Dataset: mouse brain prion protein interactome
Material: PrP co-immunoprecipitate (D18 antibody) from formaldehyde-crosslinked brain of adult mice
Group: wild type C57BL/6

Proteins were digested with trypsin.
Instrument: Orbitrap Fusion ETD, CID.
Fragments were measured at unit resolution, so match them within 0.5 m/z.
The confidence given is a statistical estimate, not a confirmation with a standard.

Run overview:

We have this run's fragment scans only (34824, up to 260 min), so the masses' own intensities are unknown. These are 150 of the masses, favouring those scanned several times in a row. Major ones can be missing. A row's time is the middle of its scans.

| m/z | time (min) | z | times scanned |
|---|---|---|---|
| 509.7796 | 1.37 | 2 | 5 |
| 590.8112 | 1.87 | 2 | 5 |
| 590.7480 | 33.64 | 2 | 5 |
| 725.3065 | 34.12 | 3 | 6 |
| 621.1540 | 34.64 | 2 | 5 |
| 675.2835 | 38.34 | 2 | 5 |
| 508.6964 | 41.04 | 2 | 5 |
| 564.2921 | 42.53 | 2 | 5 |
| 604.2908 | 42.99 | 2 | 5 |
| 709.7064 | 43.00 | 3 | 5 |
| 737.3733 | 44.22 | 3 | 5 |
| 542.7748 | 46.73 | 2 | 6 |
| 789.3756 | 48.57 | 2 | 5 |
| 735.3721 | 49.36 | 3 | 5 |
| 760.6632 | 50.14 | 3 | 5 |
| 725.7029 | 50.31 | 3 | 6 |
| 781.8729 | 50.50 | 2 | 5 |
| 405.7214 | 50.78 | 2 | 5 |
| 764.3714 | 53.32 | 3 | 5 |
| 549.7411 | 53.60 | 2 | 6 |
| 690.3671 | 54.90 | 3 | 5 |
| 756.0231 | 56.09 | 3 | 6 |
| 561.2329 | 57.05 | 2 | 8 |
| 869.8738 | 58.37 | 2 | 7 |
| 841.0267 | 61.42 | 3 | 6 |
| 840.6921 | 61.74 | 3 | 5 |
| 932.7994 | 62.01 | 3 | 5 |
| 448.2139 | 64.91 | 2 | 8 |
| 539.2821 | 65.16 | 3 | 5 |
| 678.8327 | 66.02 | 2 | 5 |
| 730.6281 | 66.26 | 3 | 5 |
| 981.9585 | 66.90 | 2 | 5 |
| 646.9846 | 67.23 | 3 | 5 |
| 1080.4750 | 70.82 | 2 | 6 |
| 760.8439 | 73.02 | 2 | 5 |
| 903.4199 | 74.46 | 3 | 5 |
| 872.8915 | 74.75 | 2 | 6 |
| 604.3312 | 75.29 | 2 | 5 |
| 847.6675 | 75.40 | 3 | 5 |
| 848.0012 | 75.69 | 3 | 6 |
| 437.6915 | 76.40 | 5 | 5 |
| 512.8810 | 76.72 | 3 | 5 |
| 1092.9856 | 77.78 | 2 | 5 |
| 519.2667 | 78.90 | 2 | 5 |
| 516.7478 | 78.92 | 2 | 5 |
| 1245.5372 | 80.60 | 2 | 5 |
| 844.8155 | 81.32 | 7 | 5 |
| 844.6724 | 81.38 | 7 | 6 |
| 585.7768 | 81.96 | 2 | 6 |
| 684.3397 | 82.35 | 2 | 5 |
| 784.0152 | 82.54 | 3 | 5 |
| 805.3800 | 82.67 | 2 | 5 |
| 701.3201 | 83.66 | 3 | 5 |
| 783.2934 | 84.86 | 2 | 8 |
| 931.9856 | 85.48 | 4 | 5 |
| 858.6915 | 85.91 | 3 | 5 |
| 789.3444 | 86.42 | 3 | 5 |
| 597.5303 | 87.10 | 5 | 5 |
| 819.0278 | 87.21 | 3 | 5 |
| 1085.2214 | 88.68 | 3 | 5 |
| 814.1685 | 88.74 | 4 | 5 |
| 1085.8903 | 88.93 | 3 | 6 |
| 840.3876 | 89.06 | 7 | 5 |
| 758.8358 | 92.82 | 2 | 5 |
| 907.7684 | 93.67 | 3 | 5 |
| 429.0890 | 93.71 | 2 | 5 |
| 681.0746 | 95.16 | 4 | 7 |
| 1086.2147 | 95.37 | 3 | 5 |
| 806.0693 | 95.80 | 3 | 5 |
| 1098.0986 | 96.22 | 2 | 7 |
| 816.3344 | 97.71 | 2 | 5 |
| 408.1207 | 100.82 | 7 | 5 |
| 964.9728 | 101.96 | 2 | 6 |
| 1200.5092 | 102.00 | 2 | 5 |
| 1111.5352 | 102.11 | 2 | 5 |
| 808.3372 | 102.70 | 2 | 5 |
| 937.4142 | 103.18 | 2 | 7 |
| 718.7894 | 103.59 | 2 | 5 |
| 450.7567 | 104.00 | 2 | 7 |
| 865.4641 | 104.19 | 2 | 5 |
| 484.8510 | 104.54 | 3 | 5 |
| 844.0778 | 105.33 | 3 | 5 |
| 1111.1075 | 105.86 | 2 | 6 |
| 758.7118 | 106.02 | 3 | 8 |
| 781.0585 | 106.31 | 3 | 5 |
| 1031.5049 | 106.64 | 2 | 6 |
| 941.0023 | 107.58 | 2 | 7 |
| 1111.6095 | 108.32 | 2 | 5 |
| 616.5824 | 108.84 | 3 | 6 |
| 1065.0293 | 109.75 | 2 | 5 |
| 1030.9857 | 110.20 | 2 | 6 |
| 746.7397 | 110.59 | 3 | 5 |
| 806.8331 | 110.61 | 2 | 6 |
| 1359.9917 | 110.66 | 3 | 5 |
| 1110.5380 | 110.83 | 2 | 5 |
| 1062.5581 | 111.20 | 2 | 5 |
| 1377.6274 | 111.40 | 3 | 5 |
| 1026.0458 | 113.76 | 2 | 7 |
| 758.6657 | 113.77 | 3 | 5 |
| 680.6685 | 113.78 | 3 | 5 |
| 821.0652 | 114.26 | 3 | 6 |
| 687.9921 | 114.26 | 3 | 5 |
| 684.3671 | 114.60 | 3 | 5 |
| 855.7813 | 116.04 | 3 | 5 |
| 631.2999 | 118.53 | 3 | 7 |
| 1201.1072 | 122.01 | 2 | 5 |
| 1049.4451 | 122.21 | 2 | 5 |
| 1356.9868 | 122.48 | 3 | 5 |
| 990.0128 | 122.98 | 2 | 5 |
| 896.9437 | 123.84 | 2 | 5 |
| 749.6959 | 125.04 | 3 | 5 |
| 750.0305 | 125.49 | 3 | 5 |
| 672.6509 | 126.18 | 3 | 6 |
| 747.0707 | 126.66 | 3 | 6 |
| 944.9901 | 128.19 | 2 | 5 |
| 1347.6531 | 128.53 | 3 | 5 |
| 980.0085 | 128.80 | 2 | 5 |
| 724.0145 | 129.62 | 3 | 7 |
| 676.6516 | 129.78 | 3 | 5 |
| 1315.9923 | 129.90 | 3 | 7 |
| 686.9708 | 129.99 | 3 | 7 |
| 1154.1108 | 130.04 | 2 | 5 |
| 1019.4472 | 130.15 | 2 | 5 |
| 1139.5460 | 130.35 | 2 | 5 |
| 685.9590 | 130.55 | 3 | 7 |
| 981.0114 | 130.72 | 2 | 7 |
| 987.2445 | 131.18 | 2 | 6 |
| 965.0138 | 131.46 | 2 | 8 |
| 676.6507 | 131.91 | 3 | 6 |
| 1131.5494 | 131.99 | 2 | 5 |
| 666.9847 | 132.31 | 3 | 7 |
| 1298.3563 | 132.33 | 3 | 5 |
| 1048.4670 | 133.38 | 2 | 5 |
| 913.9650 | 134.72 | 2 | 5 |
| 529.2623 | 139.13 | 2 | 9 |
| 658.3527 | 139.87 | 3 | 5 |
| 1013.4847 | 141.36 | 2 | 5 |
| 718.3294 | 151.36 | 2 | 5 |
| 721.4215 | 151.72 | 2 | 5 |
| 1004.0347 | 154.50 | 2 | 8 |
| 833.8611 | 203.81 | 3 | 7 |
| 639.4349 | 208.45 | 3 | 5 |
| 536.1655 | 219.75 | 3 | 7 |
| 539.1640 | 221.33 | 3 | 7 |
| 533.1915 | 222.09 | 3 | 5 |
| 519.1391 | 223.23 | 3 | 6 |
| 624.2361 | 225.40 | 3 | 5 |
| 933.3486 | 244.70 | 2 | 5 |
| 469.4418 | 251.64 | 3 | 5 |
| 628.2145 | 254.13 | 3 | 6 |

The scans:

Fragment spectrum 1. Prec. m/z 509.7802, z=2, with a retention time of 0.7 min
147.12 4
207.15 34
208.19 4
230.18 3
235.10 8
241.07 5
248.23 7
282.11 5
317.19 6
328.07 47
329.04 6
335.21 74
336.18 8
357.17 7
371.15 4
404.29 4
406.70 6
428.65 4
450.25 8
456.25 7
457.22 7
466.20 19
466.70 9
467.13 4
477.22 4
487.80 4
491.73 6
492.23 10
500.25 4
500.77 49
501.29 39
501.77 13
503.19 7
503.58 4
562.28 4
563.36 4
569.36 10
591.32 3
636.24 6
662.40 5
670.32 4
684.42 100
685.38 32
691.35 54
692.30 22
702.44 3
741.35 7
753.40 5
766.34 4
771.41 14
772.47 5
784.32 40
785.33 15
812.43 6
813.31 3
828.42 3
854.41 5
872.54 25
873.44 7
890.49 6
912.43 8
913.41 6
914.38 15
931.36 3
Plausible peptides:
1. RAEVLDSTK (very high)
Protein: Cytochrome b-c1 complex subunit Rieske, mitochondrial (Uqcrfs1, Q9CR68)
Explained peaks:
- b6+, 684.42
- y3+, 335.21
- parent-H2O++, 500.77
- b6+ isotope, 685.38
- b8+, 872.54
- b7+, 771.41
- b5+, 569.36
- y4+, 450.25
- y2+, 248.23
- b8+ isotope, 873.44
- b4+, 456.25
- b3+, 357.17
- y3-H2O+, 317.19
- b7+ isotope, 772.47
- y6+, 662.40
- b8-H2O+, 854.41
- b7-H2O+, 753.40
- y1+, 147.12
- y2-H2O+, 230.18

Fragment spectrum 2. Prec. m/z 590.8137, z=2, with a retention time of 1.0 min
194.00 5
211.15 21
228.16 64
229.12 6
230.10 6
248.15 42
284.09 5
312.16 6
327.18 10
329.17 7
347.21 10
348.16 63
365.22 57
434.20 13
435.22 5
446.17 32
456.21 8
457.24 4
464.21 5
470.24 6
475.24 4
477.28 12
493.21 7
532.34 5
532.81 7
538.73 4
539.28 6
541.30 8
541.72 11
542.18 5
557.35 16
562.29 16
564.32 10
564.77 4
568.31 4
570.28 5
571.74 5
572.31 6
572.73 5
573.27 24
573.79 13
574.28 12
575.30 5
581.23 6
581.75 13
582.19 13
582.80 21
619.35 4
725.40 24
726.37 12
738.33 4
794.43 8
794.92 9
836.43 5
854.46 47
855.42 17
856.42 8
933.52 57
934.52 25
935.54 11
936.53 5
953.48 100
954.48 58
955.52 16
Plausible peptides:
1. VQVEYKGETK (very high)
Protein: Heat shock cognate 71 kDa protein (Hspa8, P63017)
Explained peaks:
- y8+, 953.48
- b2+, 228.16
- y8+ isotope, 954.48
- b8+, 933.52
- y7+, 854.46
- y2+, 248.15
- b8+ isotope, 934.52
- y6+, 725.40
- b2-NH3+, 211.15
- y7+ isotope, 855.42
- y5+, 562.29
- parent-H2O++, 581.75
- y4+, 434.20
- y6+ isotope, 726.37
- y8++, 477.28
- b3+, 327.18
- y9++, 541.30
- b4+, 456.21
- y2-H2O+, 230.10
- y7-H2O+, 836.43
- y4+ isotope, 435.22
- b5+, 619.35

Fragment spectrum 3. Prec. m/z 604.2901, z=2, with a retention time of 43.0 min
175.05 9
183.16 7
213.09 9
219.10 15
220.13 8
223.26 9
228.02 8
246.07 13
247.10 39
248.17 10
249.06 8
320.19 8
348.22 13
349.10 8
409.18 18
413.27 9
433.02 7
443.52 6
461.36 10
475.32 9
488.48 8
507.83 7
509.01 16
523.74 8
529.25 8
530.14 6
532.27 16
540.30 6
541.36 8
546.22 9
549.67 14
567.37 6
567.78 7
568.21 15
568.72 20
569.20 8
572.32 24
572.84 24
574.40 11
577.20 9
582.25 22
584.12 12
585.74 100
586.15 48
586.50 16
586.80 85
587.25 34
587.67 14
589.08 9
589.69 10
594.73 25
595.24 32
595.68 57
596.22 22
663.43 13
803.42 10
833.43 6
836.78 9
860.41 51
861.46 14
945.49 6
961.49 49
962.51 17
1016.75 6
Plausible peptides:
1. M[+15.9949]VTGDNINTAR (very high)
Protein: Plasma membrane calcium-transporting ATPase 2 (Atp2b2, Q9R0K7) (or a close relative)
Explained peaks:
- parent-H2O++, 595.68
- y8+, 860.41
- y9+, 961.49
- b2+, 247.10
- a2+, 219.10
- b3+, 348.22
- y2+, 246.07
- y5+, 574.40
- y7+, 803.42
- y4+, 461.36
- y1+, 175.05
- a3+, 320.19
- a8+, 833.43
- b9-NH3+, 945.49

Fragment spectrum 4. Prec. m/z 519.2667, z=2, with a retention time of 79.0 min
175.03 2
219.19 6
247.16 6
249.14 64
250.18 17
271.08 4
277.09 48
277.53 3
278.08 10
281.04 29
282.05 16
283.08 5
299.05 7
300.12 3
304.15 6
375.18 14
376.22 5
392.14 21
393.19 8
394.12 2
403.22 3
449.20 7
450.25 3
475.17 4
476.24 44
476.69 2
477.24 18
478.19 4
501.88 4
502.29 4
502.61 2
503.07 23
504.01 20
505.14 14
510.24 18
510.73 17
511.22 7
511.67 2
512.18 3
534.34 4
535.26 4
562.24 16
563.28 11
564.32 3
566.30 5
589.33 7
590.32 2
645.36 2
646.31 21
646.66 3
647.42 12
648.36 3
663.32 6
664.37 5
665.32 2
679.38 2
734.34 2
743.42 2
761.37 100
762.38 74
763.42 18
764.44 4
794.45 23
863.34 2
Plausible peptides:
1. YLDGLTAER (very high)
Protein: Keratin, type II cytoskeletal 2 epidermal (KRT2, P35908, Homo sapiens) (or a close relative), a common contaminant
Explained peaks:
- y7+, 761.37
- a2+, 249.14
- b2+, 277.09
- y4+, 476.24
- b3+, 392.14
- y6+, 646.31
- parent-H2O++, 510.24
- b5+, 562.24
- y3+, 375.18
- b4+, 449.20
- y5+, 589.33
- b6+, 663.32
- y2+, 304.15
- y3+ isotope, 376.22
- b4+ isotope, 450.25
- b7+, 734.34
- y1+, 175.03
- b8+, 863.34
- b6-H2O+, 645.36
- y5+ isotope, 590.32
- y7-H2O+, 743.42

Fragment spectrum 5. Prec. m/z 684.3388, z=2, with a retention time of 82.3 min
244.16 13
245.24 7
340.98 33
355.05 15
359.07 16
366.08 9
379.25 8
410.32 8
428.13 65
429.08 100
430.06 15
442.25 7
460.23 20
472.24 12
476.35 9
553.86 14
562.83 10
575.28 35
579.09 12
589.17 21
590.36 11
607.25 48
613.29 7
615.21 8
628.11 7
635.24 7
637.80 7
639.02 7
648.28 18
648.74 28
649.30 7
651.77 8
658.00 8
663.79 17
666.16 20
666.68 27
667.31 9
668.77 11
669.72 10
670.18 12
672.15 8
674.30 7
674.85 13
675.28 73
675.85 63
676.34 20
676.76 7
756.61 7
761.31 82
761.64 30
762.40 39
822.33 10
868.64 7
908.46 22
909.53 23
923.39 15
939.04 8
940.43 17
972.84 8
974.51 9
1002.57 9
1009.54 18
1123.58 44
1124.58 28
Plausible peptides:
1. IMNTFSVM[+15.9949]PSPK (very high)
Protein: Tubulin beta-2A chain (Tubb2a, Q7TMM9) (or a close relative)
Explained peaks:
- y7+, 761.31
- parent-H2O++, 675.28
- y4+, 428.13
- b5+, 607.25
- y10+, 1123.58
- y5+, 575.28
- y8+, 908.46
- b4+, 460.23
- y9+, 1009.54
- b8+, 940.43
- b3+, 359.07
- b8-NH3+, 923.39
- y2+, 244.16
- y6+, 674.30
- b4-H2O+, 442.25

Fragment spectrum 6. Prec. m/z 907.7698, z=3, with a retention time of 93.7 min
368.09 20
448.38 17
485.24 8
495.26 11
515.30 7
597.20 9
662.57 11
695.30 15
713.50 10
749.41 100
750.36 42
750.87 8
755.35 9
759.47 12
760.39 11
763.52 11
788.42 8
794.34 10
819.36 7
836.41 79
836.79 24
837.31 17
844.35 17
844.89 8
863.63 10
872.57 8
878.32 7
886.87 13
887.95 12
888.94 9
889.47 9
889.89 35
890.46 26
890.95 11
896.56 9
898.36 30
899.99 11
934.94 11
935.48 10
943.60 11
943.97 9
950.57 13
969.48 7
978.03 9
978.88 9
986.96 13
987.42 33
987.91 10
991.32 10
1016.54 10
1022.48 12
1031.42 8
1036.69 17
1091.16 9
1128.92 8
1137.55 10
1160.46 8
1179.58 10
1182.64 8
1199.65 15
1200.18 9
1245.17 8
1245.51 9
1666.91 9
Plausible peptides:
1. SQESVTEQDSKDSTYSLSSTLTLSK (high)
Protein: Anti-lox-1 15C4 light chain (A0A097PUG4)
Explained peaks:
- y7+, 749.41
- y8+, 836.41
- y7+ isotope, 750.36
- y4+, 448.38
- y10+, 1036.69
- y11+, 1199.65
- b16++, 886.87
- b18++, 986.96
- b17++, 943.60
- y6+, 662.57
- b21++, 1137.55
- b18-H2O++, 978.03
- b8+, 889.47
- y11-NH3+, 1182.64
- b8-NH3+, 872.57
- y8-NH3+, 819.36

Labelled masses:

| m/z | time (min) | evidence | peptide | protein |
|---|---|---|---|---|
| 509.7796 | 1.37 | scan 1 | RAEVLDSTK | Uqcrfs1 |
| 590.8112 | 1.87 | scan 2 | VQVEYKGETK | Hspa8 |
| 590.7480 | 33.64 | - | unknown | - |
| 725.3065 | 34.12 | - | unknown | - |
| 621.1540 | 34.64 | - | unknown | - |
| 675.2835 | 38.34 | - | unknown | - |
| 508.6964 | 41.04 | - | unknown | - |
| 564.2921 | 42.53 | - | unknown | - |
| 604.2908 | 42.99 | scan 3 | M[+15.9949]VTGDNINTAR | Atp2b2 (or a close relative) |
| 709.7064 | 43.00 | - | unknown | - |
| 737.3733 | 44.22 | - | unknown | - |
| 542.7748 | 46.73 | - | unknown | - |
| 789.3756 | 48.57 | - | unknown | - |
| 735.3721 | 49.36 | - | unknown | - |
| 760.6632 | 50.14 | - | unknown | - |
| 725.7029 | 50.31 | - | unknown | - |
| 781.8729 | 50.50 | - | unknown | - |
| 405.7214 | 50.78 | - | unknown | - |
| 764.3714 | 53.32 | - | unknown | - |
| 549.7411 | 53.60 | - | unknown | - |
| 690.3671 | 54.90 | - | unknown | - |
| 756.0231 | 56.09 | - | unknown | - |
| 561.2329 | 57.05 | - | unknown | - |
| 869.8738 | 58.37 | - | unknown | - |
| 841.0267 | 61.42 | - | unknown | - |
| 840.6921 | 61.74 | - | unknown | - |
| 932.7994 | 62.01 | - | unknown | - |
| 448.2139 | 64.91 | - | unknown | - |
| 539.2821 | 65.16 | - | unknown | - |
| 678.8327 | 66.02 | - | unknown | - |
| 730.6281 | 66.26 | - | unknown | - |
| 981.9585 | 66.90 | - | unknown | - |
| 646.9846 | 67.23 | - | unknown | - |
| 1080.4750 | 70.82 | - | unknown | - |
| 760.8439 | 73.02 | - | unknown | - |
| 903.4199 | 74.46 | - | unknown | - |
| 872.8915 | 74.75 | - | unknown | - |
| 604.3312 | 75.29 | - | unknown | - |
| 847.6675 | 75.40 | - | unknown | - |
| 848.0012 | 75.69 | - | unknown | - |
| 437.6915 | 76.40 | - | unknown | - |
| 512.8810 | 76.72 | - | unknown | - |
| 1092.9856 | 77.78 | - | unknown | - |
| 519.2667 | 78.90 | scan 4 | YLDGLTAER | KRT2 of Homo sapiens (or a close relative), a contaminant |
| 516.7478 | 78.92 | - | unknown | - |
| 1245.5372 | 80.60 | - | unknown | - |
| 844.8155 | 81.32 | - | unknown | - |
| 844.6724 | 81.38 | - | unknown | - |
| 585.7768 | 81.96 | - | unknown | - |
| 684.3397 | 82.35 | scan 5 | IMNTFSVM[+15.9949]PSPK | Tubb2a (or a close relative) |
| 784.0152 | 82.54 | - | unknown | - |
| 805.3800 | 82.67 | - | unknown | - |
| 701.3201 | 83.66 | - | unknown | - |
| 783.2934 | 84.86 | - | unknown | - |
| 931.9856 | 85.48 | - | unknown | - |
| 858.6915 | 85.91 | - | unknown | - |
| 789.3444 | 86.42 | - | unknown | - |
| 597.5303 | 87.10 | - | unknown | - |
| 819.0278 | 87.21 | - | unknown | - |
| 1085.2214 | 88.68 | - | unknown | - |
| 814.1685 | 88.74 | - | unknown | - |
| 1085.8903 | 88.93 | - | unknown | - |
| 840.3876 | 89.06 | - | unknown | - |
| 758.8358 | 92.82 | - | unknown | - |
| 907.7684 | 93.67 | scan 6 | SQESVTEQDSKDSTYSLSSTLTLSK | Anti-lox-1 15C4 light chain (A0A097PUG4) |
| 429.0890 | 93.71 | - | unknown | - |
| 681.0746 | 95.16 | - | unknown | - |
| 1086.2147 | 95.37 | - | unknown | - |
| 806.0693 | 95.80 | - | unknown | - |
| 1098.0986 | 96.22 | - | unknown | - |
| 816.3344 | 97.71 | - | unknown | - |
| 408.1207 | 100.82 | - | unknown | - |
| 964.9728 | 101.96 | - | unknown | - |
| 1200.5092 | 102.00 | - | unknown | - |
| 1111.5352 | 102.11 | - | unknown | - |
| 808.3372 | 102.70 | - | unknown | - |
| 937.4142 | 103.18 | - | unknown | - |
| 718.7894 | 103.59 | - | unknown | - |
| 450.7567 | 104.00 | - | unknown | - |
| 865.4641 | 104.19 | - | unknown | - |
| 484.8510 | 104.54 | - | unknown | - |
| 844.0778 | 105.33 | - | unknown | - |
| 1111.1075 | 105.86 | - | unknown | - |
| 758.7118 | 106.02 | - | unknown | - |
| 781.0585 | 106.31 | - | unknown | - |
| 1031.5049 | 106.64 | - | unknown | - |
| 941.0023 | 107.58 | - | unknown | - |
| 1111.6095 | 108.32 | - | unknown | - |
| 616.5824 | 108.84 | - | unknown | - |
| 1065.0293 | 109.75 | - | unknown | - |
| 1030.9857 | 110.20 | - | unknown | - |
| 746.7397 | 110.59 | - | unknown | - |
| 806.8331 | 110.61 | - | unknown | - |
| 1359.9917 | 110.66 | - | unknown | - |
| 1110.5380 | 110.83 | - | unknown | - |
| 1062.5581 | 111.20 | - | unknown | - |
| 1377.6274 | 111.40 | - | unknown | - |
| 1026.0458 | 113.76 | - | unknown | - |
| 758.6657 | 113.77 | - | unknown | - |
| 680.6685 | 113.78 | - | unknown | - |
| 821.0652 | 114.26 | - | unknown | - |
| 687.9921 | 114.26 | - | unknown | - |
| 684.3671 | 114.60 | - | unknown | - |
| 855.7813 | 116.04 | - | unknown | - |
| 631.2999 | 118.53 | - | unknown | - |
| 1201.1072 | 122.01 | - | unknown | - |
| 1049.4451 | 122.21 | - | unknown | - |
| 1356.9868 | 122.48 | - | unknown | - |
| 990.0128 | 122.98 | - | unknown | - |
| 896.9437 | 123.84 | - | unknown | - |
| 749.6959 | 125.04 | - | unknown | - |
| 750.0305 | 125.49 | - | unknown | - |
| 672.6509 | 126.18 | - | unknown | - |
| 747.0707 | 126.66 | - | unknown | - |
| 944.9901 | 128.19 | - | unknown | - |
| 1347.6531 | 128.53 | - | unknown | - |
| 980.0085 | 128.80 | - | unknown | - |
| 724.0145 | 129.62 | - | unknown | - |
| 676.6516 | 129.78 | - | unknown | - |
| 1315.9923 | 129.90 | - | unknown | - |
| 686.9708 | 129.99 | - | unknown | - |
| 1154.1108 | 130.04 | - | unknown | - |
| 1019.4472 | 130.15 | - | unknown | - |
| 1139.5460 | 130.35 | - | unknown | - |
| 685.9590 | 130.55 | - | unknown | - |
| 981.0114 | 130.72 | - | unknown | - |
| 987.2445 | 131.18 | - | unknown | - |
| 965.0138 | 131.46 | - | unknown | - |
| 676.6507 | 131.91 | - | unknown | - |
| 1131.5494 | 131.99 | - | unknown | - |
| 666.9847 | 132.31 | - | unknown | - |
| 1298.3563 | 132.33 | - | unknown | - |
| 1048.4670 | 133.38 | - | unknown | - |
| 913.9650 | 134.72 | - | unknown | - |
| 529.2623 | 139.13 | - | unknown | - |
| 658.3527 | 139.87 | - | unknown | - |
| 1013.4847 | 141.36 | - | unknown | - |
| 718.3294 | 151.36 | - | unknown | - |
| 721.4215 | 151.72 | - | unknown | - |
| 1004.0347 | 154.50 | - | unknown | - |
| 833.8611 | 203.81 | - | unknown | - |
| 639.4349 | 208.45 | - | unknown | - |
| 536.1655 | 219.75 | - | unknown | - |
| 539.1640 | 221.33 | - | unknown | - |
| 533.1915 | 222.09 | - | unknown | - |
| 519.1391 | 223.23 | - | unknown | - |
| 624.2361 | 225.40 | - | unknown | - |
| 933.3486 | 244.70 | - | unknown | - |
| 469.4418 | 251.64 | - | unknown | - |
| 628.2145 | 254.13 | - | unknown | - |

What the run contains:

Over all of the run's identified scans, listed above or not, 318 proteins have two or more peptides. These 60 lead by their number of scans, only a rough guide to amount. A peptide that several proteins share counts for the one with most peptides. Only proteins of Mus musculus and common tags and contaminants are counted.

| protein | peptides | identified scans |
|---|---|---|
| Sodium/potassium-transporting ATPase subunit alpha-3 (Atp1a3, Q6PIC6) | 26 | 83 |
| Keratin, type II cytoskeletal 1 (KRT1, P04264, Homo sapiens), a common contaminant | 24 | 73 |
| Anti-lox-1 15C4 light chain (A0A097PUG4) | 20 | 64 |
| Actin, cytoplasmic 2 (Actg1, P63260) (or a close relative) | 17 | 51 |
| Heat shock cognate 71 kDa protein (Hspa8, P63017) | 18 | 50 |
| Tubulin beta-2A chain (Tubb2a, Q7TMM9) | 13 | 50 |
| Keratin, type II cytoskeletal 2 epidermal (KRT2, P35908, Homo sapiens), a common contaminant | 14 | 45 |
| Neural cell adhesion molecule 1 (Ncam1, P13595) | 17 | 44 |
| ATP synthase F(1) complex catalytic subunit beta, mitochondrial (Atp5f1b, P56480) | 12 | 43 |
| Syntaxin-binding protein 1 (Stxbp1, O08599) | 13 | 41 |
| Heterogeneous nuclear ribonucleoprotein M (Hnrnpm, Q9D0E1) | 13 | 39 |
| ATP synthase F(1) complex subunit alpha, mitochondrial (Atp5f1a, Q03265) | 18 | 38 |
| Isoform 4 of Myelin basic protein (Mbp, P04370-4) | 6 | 37 |
| Keratin, type I cytoskeletal 10 (KRT10, P13645, Homo sapiens), a common contaminant | 11 | 36 |
| Keratin, type I cytoskeletal 9 (KRT9, P35527, Homo sapiens), a common contaminant | 10 | 36 |
| Vesicle-fusing ATPase (Nsf, P46460) | 12 | 35 |
| Dihydropyrimidinase-related protein 2 (Dpysl2, O08553) | 10 | 35 |
| Tubulin alpha-1A chain (Tuba1a, P68369) (or a close relative) | 10 | 35 |
| Plasma membrane calcium-transporting ATPase 2 (Atp2b2, Q9R0K7) | 10 | 34 |
| Glycogen phosphorylase, brain form (Pygb, Q8CI94) | 12 | 31 |
| Electrogenic aspartate/glutamate antiporter SLC25A12, mitochondrial (Slc25a12, Q8BH59) | 11 | 31 |
| Glutamate dehydrogenase 1, mitochondrial (Glud1, P26443) | 12 | 29 |
| Major prion protein (Prnp, P04925) | 9 | 29 |
| Sodium/potassium-transporting ATPase subunit alpha-1 (Atp1a1, Q8VDN2) | 10 | 27 |
| Glutamine synthetase (Glul, P15105) | 8 | 27 |
| Aconitate hydratase, mitochondrial (Aco2, Q99KI0) | 11 | 25 |
| V-type proton ATPase subunit B, brain isoform (Atp6v1b2, P62814) | 8 | 25 |
| Hexokinase-1 (Hk1, P17710) | 11 | 24 |
| Synapsin-1 (Syn1, O88935) | 9 | 24 |
| Stress-70 protein, mitochondrial (Hspa9, P38647) | 11 | 23 |
| Endoplasmic reticulum chaperone BiP (Hspa5, P20029) | 10 | 23 |
| Triosephosphate isomerase (Tpi1, P17751) | 8 | 23 |
| ADP/ATP translocase 2 (Slc25a5, P51881) | 6 | 23 |
| Glyceraldehyde-3-phosphate dehydrogenase (Gapdh, P16858) | 10 | 22 |
| 2',3'-cyclic-nucleotide 3'-phosphodiesterase (Cnp, P16330) | 9 | 22 |
| Phosphoglycerate kinase 1 (Pgk1, P09411) | 9 | 22 |
| Alpha-enolase (Eno1, P17182) | 9 | 22 |
| Heat shock protein HSP 90-beta (Hsp90ab1, P11499) | 8 | 22 |
| Keratin, type II cytoskeletal 6A (KRT6A, P02538, Homo sapiens), a common contaminant | 8 | 22 |
| Pyruvate dehydrogenase E1 component subunit alpha, somatic form, mitochondrial (Pdha1, P35486) | 7 | 22 |
| Dynamin-1 (Dnm1, P39053) | 8 | 21 |
| Elongation factor 1-alpha 1 (Eef1a1, P10126) | 8 | 21 |
| Trypsin (P00761, Sus scrofa), a common contaminant | 5 | 21 |
| Trifunctional enzyme subunit beta, mitochondrial (Hadhb, Q99JY0) | 9 | 20 |
| Pyruvate carboxylase, mitochondrial (Pc, Q05920) | 9 | 19 |
| Pyruvate kinase PKM (Pkm, P52480) | 9 | 19 |
| Synaptosomal-associated protein 25 (Snap25, P60879) | 7 | 19 |
| Synaptotagmin-1 (Syt1, P46096) | 7 | 18 |
| Immunoglobulin heavy variable V1-18 (Ighv1-18, A0A0A6YXN4) | 7 | 18 |
| 3-mercaptopyruvate sulfurtransferase (Mpst, Q99J99) | 6 | 18 |
| V-type proton ATPase catalytic subunit A (Atp6v1a, P50516) | 6 | 18 |
| Keratin, type I cytoskeletal 16 (KRT16, P08779, Homo sapiens), a common contaminant | 8 | 17 |
| Creatine kinase B-type (Ckb, Q04447) | 7 | 17 |
| ATP-dependent 6-phosphofructokinase, muscle type (Pfkm, P47857) | 6 | 17 |
| Isocitrate dehydrogenase [NAD] subunit, mitochondrial (Idh3b, Q91VA7) | 7 | 16 |
| Glutathione S-transferase Mu 1 (Gstm1, P10649) | 6 | 16 |
| Synaptic vesicle glycoprotein 2B (Sv2b, Q8BG39) | 6 | 16 |
| Leucine-rich repeat LGI family member 3 (Lgi3, Q8K406) | 6 | 16 |
| Sarcoplasmic/endoplasmic reticulum calcium ATPase 2 (Atp2a2, O55143) | 6 | 16 |
| Fructose-bisphosphate aldolase C (Aldoc, P05063) | 5 | 16 |